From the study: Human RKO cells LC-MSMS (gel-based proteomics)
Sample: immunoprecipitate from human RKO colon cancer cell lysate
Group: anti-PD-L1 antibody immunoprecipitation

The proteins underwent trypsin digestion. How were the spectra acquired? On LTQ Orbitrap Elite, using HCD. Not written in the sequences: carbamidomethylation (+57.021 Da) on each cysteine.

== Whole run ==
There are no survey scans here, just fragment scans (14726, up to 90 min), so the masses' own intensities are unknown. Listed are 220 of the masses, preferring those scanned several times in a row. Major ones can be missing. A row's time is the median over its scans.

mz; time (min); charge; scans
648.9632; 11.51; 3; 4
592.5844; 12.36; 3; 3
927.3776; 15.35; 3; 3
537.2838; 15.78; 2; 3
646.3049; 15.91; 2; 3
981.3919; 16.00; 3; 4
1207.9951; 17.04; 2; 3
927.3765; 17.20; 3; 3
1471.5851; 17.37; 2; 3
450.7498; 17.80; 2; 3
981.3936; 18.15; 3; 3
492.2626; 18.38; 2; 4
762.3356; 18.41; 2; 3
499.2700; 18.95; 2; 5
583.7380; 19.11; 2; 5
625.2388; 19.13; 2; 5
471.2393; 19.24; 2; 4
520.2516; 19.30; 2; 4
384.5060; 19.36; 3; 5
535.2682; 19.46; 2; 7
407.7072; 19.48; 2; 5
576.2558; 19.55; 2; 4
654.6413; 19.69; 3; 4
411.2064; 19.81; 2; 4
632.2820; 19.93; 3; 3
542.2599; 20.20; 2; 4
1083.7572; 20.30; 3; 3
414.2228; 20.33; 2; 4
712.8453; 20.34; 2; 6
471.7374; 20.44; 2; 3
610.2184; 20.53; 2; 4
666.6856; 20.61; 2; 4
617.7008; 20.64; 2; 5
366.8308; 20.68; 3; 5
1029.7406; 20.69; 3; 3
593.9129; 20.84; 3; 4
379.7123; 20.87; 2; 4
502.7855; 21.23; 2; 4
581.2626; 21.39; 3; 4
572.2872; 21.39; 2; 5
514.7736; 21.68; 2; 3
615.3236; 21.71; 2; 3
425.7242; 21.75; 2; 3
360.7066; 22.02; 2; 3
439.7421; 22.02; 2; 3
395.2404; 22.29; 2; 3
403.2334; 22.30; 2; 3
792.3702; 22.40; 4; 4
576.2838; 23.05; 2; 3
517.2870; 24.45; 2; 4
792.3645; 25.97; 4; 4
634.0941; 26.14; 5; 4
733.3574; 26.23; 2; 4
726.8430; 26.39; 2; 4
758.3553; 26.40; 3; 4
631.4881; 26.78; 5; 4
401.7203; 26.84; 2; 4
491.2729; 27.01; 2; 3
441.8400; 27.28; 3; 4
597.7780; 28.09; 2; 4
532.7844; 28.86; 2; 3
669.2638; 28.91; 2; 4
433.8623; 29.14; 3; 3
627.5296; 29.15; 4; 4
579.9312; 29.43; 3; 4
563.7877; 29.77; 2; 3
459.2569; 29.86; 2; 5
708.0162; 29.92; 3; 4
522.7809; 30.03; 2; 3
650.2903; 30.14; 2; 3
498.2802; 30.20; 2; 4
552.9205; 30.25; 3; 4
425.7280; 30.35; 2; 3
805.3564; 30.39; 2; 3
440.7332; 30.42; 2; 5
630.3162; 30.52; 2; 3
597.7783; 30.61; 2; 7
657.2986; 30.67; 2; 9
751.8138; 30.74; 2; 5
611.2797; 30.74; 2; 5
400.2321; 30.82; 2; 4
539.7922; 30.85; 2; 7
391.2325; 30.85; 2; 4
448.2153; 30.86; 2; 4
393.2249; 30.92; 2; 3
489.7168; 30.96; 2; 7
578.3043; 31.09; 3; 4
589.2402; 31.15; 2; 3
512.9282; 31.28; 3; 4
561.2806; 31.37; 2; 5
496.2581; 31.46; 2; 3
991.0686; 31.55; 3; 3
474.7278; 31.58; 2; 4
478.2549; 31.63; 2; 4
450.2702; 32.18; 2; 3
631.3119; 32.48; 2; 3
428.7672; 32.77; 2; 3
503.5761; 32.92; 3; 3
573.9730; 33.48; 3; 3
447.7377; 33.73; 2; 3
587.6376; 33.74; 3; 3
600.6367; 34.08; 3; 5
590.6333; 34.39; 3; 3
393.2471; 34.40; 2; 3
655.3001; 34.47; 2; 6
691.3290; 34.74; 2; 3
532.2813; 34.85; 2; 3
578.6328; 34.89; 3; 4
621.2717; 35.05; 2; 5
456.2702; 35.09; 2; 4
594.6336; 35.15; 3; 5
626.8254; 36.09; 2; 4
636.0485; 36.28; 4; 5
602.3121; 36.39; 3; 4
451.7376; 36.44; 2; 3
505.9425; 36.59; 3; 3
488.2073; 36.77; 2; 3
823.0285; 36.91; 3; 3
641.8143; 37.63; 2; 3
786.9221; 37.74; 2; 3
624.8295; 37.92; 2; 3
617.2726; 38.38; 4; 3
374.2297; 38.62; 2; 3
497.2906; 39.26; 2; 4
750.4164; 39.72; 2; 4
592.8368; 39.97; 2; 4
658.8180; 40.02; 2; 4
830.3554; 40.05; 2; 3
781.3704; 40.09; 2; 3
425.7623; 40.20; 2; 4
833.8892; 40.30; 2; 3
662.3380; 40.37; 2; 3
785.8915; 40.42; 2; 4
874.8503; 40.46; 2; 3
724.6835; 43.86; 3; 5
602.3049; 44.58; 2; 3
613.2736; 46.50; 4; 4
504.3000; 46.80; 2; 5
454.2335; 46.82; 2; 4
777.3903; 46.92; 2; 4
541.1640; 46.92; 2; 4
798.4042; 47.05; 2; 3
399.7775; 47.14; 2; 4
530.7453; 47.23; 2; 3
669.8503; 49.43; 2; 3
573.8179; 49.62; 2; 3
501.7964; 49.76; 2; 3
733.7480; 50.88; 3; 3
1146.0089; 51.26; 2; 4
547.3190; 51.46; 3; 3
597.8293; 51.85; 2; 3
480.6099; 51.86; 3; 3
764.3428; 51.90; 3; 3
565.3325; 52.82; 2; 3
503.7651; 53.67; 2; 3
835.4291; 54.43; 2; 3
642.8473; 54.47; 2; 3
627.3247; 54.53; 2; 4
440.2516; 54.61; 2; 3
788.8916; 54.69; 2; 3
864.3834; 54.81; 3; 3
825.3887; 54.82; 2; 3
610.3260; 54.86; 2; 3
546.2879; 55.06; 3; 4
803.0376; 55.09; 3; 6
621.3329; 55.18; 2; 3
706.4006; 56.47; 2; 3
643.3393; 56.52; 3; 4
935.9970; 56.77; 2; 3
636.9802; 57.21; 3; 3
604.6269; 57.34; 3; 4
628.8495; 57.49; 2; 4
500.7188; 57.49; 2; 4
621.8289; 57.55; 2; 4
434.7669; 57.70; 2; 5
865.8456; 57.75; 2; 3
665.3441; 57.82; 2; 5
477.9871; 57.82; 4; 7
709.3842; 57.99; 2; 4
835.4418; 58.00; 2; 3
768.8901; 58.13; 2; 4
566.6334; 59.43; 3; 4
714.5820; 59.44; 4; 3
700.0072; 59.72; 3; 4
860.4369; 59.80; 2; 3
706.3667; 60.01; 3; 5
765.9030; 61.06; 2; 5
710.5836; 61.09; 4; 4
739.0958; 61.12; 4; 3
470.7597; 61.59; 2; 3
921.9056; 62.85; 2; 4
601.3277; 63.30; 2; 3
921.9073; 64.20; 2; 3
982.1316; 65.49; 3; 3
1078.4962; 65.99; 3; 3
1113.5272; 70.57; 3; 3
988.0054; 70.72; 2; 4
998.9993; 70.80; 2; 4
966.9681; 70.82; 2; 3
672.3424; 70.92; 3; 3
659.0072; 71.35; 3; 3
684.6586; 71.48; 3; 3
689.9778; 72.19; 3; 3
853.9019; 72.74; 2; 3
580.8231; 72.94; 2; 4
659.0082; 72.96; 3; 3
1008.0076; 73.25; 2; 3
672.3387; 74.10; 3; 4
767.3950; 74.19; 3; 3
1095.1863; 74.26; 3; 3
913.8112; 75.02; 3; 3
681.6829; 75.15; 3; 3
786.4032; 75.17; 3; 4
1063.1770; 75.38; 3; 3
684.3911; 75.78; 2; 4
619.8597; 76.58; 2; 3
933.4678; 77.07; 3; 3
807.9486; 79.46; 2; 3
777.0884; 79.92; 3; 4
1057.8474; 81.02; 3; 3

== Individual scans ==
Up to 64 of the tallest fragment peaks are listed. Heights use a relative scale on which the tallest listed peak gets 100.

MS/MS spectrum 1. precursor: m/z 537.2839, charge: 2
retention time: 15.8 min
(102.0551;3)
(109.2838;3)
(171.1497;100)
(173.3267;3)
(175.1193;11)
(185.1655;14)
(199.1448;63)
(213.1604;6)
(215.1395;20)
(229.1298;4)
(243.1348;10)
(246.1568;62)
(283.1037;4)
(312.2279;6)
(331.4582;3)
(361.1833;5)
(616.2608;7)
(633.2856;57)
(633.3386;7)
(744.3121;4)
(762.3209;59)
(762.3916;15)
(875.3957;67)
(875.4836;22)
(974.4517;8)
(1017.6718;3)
Leading candidate: VVLEGNTDAR, 0.99
Interpreted peaks:
* 171.1497 = a2
* 199.1448 = b2
* 246.1568 = y2
* 762.3209 = y7
* 633.2856 = y6
* 215.1395 = int(LE-28)
* 185.1655 = int(VL-28)
* 175.1193 = y1
* 243.1348 = int(LE)
* 616.2608 = y6-17
* 213.1604 = int(VL)
* 312.2279 = b3
* 361.1833 = y3
* 229.1298 = y2-17
* 744.3121 = y7-18
* 102.0551 = imm(E)

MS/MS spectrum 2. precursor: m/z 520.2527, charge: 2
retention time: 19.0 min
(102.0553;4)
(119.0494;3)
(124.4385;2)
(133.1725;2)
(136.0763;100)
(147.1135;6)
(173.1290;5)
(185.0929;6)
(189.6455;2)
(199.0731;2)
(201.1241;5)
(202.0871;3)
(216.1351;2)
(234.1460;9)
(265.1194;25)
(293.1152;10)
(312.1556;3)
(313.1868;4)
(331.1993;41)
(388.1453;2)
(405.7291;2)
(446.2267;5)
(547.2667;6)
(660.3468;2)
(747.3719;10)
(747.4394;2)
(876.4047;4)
Leading candidate: YESLTDPSK, 0.99
Interpreted peaks:
* 136.0763 = imm(Y)
* 331.1993 = y3
* 265.1194 = a2
* 293.1152 = b2
* 234.1460 = y2
* 547.2667 = y5
* 147.1135 = y1
* 185.0929 = int(PS)
* 446.2267 = y4
* 201.1241 = int(SL)
* 173.1290 = int(SL-28)
* 313.1868 = y3-18
* 102.0553 = imm(E)
* 216.1351 = y2-18

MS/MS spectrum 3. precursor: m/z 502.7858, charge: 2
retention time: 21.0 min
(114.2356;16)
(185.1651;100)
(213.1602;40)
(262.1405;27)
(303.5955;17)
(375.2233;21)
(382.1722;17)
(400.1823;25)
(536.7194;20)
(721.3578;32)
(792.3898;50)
Leading candidate: VLASASTLDK, 0.90
Interpreted peaks:
* 185.1651 = a2
* 792.3898 = y8
* 213.1602 = b2
* 721.3578 = y7
* 262.1405 = y2
* 375.2233 = y3

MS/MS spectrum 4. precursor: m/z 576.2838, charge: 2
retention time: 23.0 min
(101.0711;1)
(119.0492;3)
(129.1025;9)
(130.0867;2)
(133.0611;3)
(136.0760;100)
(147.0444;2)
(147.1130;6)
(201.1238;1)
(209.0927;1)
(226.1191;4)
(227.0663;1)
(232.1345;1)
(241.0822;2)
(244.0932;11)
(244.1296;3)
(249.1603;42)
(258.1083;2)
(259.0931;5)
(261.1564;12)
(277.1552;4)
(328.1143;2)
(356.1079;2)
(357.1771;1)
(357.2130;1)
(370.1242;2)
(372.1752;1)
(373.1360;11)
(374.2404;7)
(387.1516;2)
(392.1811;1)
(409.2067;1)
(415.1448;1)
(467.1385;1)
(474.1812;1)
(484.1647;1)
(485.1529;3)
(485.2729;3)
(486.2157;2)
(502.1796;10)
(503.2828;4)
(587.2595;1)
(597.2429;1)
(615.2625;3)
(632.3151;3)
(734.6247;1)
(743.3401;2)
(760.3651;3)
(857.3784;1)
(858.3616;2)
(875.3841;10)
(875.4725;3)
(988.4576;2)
Leading candidate: YIDQEELNK, 0.99
Interpreted peaks:
* 136.0760 = imm(Y)
* 249.1603 = a2
* 261.1564 = y2
* 244.0932 = int(DQ)
* 373.1360 = int(DQE)
* 502.1796 = int(DQEE)
* 129.1025 = y1-18
* 374.2404 = y3
* 147.1130 = y1
* 259.0931 = int(EE)
* 277.1552 = b2
* 503.2828 = y4
* 244.1296 = y2-17
* 485.2729 = y4-18
* 632.3151 = y5
* 387.1516 = int(QEE)
* 241.0822 = int(EE-18)
* 130.0867 = y1-17
* 486.2157 = int(IDQE)
* 258.1083 = int(QE)
* 357.1771 = int(IDQ)
* 357.2130 = y3-17
* 372.1752 = y6-17^2+
* 392.1811 = b3
* 101.0711 = imm(Q)

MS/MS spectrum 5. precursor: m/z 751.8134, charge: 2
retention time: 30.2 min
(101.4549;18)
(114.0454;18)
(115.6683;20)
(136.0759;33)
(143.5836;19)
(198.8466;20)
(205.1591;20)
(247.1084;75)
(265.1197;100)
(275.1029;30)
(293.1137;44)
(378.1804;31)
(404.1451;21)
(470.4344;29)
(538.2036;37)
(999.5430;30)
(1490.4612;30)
Leading candidate: EYEATLEECCAK, 0.90
Interpreted peaks:
* 265.1197 = a2
* 293.1137 = b2
* 538.2036 = y4
* 136.0759 = imm(Y)
* 378.1804 = y3
* 275.1029 = b2-18
* 404.1451 = b3-18

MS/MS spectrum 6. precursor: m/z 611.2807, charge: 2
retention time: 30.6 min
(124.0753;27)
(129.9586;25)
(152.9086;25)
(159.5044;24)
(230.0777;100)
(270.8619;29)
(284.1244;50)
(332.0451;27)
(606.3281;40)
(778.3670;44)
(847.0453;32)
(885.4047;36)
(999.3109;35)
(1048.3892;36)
Leading candidate: DNVDGDGVQFR, 0.90
Interpreted peaks:
* 230.0777 = b2
* 778.3670 = y7
* 606.3281 = y5

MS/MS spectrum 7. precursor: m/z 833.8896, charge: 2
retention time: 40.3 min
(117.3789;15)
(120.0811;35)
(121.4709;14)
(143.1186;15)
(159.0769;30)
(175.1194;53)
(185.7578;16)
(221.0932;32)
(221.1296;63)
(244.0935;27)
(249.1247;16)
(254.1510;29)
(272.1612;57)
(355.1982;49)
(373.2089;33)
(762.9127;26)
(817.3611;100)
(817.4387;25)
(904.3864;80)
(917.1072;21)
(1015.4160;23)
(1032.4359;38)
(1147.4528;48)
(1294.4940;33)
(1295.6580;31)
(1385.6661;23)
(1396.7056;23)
Leading candidate: TGLTFDQSPTNNTDR, 0.99
Interpreted peaks:
* 817.3611 = y7
* 904.3864 = y8
* 221.1296 = int(TF-28)
* 272.1612 = b3
* 175.1194 = y1
* 355.1982 = b4-18
* 1147.4528 = y10
* 1032.4359 = y9
* 120.0811 = imm(F)
* 373.2089 = b4
* 159.0769 = b2
* 254.1510 = b3-18
* 244.0935 = int(DQ)
* 1015.4160 = y9-17
* 249.1247 = int(TF)

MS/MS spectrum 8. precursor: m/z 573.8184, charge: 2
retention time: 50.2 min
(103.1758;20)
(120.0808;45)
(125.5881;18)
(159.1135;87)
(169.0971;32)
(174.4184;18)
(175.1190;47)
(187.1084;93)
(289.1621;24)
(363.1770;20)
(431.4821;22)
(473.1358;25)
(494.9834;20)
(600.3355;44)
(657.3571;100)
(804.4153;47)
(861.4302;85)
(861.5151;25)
Leading candidate: VSVGFGPTINR, 0.99
Interpreted peaks:
* 657.3571 = y6
* 187.1084 = b2
* 159.1135 = a2
* 861.4302 = y8
* 804.4153 = y7
* 175.1190 = y1
* 120.0808 = imm(F)
* 600.3355 = y5
* 169.0971 = b2-18
* 289.1621 = y2

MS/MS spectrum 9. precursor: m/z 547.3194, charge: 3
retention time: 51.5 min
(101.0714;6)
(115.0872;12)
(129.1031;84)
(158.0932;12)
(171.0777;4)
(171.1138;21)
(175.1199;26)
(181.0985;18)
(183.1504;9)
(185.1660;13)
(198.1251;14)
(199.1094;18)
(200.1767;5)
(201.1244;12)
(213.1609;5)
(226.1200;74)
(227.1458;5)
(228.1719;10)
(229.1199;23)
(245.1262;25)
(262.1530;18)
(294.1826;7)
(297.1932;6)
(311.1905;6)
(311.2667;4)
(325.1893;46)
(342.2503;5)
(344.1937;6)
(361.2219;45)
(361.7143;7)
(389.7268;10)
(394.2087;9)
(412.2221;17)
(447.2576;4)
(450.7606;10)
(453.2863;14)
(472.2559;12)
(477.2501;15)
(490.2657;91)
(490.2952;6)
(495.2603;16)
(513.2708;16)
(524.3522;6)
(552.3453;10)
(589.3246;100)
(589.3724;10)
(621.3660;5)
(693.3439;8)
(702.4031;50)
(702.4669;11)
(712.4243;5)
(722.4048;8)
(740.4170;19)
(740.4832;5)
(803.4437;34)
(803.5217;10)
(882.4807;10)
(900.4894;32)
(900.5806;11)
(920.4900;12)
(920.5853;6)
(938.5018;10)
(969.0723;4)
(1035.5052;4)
Leading candidate: KVPQVSTPTLVEVSR, 0.99
Interpreted peaks:
* 589.3246 = y5
* 490.2657 = y4
* 226.1200 = int(PQ)
* 702.4031 = y6
* 325.1893 = int(VPQ)
* 361.2219 = y3
* 803.4437 = y7
* 900.4894 = y8
* 175.1199 = y1
* 245.1262 = y2-17
* 229.1199 = int(VE)
* 171.1138 = int(TP-28)
* 740.4170 = b7
* 199.1094 = int(TP)
* 181.0985 = int(TP-18)
* 262.1530 = y2
* 412.2221 = int(PQVS)
* 513.2708 = int(PQVST)
* 198.1251 = int(PQ-28)
* 453.2863 = b4
* 185.1660 = int(LV-28)
* 472.2559 = y4-18
* 201.1244 = int(VE-28)
* 920.4900 = b9-18
* 158.0932 = y1-17
* 882.4807 = y8-18
* 938.5018 = b9
* 228.1719 = b2
* 450.7606 = y8^2+
* 552.3453 = b5
* 722.4048 = b7-18
* 361.7143 = b7-18^2+
* 311.1905 = b6-18^2+
* 344.1937 = y3-17
* 524.3522 = a5
* 101.0714 = imm(Q)
* 712.4243 = a7
* 213.1609 = int(LV)
* 227.1458 = b4^2+
* 621.3660 = b6-18
* 200.1767 = a2

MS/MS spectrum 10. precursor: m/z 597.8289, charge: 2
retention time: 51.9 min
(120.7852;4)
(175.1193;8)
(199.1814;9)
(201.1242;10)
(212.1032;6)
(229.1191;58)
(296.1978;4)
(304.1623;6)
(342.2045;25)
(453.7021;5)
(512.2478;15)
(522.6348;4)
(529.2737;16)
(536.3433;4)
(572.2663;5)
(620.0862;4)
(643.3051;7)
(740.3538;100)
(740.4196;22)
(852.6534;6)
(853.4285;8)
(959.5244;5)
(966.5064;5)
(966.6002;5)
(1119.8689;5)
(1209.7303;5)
Leading candidate: IDIIPNPQER, 0.99
Interpreted peaks:
* 740.3538 = y6
* 229.1191 = b2
* 342.2045 = b3
* 529.2737 = y4
* 512.2478 = y4-17
* 201.1242 = a2
* 175.1193 = y1
* 853.4285 = y7
* 643.3051 = y5
* 212.1032 = int(PN)
* 304.1623 = y2

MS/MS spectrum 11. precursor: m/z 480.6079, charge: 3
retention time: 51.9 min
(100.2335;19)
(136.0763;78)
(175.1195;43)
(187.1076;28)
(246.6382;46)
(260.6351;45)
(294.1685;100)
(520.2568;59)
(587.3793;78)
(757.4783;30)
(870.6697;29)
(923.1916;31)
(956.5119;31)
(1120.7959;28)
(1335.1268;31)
Leading candidate: RHPEYAVSVLLR, 0.90
Interpreted peaks:
* 294.1685 = b2
* 136.0763 = imm(Y)
* 587.3793 = y5
* 520.2568 = b4
* 260.6351 = b4^2+
* 175.1195 = y1
* 757.4783 = y7
* 187.1076 = b3-18^2+

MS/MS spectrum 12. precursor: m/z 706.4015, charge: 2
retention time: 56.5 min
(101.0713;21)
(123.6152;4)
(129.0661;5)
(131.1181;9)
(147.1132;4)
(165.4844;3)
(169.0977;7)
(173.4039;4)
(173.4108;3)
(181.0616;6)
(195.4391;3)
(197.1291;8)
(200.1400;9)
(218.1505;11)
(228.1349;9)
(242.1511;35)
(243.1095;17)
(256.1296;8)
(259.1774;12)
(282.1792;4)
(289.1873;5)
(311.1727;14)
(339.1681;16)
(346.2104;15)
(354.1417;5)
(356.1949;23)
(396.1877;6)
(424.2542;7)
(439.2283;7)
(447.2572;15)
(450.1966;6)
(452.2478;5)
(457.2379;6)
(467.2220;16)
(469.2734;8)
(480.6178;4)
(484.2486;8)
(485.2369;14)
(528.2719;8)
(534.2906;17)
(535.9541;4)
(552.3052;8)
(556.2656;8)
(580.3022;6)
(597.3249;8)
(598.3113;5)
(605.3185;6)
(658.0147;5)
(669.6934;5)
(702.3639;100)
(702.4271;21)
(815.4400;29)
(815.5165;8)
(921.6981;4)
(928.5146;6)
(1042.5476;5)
Leading candidate: GALQNIIPASTGAAK, 0.99
Interpreted peaks:
* 702.3639 = y8
* 242.1511 = b3
* 356.1949 = int(LQN)
* 101.0713 = a2
* 534.2906 = y6
* 243.1095 = int(QN)
* 467.2220 = b5-17
* 447.2572 = y5
* 346.2104 = y4
* 485.2369 = int(PASTGA)
* 218.1505 = y2
* 200.1400 = y2-18
* 228.1349 = int(NI)
* 256.1296 = int(PAS)
* 484.2486 = b5
* 597.3249 = b6
* 469.2734 = int(LQNI)
* 169.0977 = int(PA)
* 605.3185 = y7
* 580.3022 = b6-17
* 129.0661 = b2
* 289.1873 = y3
* 147.1132 = y1
* 282.1792 = int(IPA)

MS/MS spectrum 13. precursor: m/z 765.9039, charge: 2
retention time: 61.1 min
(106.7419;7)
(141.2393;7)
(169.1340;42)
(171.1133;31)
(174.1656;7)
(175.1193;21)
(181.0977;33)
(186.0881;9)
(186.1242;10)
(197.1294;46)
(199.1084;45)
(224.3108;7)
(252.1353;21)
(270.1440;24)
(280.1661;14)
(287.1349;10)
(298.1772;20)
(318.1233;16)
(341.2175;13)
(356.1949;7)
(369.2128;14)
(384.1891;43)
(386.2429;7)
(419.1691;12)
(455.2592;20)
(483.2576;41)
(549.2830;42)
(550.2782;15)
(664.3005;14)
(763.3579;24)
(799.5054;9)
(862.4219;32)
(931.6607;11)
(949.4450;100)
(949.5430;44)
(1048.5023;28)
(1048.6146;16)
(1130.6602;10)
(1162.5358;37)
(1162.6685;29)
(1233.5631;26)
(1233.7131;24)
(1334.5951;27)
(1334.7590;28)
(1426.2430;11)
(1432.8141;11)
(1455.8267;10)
Leading candidate: VPTANVSVVDLTCR, 0.99
Interpreted peaks:
* 197.1294 = b2
* 199.1084 = int(PT)
* 384.1891 = int(PTAN)
* 549.2830 = y4
* 169.1340 = a2
* 483.2576 = b5
* 181.0977 = int(PT-18)
* 171.1133 = int(PT-28)
* 270.1440 = int(PTA)
* 175.1193 = y1
* 252.1353 = int(PTA-18)
* 455.2592 = a5
* 298.1772 = b3
* 318.1233 = y2-17
* 550.2782 = y4 M+1
* 280.1661 = b3-18
* 664.3005 = y5
* 369.2128 = b4
* 341.2175 = a4
* 419.1691 = y3-17
* 287.1349 = int(TAN)
* 186.0881 = int(AN)

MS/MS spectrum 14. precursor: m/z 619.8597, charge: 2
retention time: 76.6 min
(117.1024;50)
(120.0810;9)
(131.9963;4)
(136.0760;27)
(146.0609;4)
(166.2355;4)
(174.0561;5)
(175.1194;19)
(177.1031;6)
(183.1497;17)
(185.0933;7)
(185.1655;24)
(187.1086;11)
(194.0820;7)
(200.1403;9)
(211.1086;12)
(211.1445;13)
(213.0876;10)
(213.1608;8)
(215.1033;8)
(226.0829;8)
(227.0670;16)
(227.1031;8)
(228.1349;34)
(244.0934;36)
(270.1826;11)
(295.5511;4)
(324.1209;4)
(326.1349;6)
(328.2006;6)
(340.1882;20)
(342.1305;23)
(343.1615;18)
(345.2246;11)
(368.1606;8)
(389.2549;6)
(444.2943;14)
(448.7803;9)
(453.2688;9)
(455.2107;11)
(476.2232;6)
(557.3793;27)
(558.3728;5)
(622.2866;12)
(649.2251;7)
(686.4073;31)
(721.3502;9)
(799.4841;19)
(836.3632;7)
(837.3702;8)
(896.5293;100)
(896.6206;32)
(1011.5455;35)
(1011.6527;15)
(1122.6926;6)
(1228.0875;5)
Leading candidate: VQDPLEIVGLR, 0.99
Interpreted peaks:
* 244.0934 = int(QD)
* 228.1349 = b2
* 686.4073 = y6
* 557.3793 = y5
* 185.1655 = int(IV-28)
* 340.1882 = int(PLE)
* 175.1194 = y1
* 343.1615 = b3
* 183.1497 = int(PL-28)
* 444.2943 = y4
* 211.1445 = int(PL)
* 211.1086 = b2-17
* 270.1826 = int(IVG)
* 455.2107 = int(DPLE)
* 345.2246 = y3
* 213.0876 = int(DP)
* 448.7803 = y8^2+
* 200.1403 = a2
* 453.2688 = int(PLEI)
* 213.1608 = int(IV)
* 185.0933 = int(DP-28)
* 326.1349 = b3-17
* 328.2006 = y3-17
* 558.3728 = y5 M+1

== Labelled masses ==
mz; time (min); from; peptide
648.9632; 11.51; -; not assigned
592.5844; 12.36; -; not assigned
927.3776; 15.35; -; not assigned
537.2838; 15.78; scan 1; VVLEGNTDAR
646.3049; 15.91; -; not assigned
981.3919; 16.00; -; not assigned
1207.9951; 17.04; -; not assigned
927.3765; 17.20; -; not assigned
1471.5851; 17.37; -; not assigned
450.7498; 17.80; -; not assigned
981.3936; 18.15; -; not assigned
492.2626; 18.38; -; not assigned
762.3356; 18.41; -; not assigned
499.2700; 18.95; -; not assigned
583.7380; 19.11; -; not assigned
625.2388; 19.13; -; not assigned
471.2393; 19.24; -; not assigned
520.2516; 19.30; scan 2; YESLTDPSK
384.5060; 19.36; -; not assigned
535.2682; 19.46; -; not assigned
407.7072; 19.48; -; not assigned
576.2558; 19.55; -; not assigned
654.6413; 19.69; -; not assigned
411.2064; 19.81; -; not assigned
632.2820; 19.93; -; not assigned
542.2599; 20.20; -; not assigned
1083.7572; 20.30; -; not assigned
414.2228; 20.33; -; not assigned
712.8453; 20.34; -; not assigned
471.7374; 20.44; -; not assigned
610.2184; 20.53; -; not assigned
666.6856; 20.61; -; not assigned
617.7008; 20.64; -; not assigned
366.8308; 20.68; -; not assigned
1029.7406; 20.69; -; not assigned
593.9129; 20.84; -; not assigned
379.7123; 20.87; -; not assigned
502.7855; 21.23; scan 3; VLASASTLDK
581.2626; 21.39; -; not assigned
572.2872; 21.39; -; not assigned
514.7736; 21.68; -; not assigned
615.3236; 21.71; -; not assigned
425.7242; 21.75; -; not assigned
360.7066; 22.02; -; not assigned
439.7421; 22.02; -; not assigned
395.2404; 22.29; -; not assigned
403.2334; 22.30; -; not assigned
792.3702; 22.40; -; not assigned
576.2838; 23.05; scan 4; YIDQEELNK
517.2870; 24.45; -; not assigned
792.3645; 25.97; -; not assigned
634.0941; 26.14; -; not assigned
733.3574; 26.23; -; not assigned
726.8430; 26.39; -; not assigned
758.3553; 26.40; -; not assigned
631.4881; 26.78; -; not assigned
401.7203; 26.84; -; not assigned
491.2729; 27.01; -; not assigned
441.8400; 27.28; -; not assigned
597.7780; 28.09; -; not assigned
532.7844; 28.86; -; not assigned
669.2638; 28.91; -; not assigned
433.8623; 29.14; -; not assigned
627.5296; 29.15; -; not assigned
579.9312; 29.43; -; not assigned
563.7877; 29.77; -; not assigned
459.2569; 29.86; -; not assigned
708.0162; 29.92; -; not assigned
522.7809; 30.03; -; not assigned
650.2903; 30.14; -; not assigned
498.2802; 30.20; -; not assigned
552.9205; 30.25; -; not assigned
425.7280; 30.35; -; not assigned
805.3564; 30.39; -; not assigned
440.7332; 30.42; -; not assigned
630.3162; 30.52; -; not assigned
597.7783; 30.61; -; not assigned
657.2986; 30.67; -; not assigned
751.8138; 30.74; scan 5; EYEATLEECCAK
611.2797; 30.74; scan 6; DNVDGDGVQFR
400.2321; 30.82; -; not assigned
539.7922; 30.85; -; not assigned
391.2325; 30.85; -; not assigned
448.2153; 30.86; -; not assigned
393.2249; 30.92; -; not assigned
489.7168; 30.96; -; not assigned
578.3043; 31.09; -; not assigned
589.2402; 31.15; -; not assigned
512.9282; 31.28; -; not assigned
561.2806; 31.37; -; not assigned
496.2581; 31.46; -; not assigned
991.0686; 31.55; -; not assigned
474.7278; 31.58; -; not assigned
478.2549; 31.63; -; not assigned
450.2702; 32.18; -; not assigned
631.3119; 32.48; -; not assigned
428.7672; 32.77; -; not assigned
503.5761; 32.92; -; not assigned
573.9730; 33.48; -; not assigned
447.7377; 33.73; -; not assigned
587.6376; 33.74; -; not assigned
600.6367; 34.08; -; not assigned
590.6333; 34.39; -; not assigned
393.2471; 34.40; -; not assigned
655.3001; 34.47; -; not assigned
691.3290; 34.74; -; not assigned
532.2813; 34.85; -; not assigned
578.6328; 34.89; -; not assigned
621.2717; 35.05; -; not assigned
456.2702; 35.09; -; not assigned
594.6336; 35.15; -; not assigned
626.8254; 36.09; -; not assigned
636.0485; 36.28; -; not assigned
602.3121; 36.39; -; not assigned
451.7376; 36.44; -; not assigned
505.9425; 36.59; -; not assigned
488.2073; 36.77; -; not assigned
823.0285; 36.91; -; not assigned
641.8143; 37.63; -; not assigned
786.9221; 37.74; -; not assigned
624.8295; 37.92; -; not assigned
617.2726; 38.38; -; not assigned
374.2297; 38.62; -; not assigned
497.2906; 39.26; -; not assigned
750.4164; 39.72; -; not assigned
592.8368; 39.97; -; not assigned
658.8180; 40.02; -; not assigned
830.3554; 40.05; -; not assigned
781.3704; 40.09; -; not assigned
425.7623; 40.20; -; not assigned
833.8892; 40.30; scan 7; TGLTFDQSPTNNTDR
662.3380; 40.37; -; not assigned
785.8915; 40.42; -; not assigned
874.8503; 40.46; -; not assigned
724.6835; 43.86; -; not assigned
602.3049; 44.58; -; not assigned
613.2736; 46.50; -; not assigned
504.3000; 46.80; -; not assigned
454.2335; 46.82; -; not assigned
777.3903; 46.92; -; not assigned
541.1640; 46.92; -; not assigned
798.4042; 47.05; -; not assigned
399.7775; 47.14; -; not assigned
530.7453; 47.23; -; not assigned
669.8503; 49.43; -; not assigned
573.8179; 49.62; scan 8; VSVGFGPTINR
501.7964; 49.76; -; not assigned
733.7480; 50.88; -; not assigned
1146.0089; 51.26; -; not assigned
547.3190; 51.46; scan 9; KVPQVSTPTLVEVSR
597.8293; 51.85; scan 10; IDIIPNPQER
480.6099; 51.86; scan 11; RHPEYAVSVLLR
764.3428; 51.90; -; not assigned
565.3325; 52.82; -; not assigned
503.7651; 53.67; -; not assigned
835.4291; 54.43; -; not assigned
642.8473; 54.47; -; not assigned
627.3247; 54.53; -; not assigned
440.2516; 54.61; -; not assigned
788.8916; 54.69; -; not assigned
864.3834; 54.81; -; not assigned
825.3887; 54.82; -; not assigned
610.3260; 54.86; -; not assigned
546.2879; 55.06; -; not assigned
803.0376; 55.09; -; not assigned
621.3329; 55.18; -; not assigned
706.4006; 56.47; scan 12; GALQNIIPASTGAAK
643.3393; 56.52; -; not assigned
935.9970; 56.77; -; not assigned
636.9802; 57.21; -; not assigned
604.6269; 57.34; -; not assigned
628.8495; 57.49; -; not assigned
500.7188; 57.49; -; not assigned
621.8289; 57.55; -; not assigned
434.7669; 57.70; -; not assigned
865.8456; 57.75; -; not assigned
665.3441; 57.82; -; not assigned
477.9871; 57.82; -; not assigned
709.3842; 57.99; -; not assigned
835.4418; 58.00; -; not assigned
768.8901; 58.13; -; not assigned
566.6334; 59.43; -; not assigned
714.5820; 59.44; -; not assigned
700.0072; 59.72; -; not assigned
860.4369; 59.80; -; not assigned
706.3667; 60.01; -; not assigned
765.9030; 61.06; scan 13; VPTANVSVVDLTCR
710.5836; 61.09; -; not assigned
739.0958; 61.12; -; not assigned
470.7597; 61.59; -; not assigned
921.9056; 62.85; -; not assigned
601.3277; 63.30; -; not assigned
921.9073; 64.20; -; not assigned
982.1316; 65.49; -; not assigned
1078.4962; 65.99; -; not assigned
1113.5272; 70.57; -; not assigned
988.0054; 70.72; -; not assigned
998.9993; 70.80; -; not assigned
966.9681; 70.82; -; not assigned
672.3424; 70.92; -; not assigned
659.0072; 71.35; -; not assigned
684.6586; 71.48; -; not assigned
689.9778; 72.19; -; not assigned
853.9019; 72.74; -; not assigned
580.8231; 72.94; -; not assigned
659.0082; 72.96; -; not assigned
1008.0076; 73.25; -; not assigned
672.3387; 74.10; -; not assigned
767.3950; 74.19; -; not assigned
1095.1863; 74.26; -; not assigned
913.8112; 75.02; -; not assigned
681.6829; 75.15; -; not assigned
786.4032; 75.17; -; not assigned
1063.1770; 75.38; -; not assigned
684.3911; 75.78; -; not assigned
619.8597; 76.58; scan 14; VQDPLEIVGLR
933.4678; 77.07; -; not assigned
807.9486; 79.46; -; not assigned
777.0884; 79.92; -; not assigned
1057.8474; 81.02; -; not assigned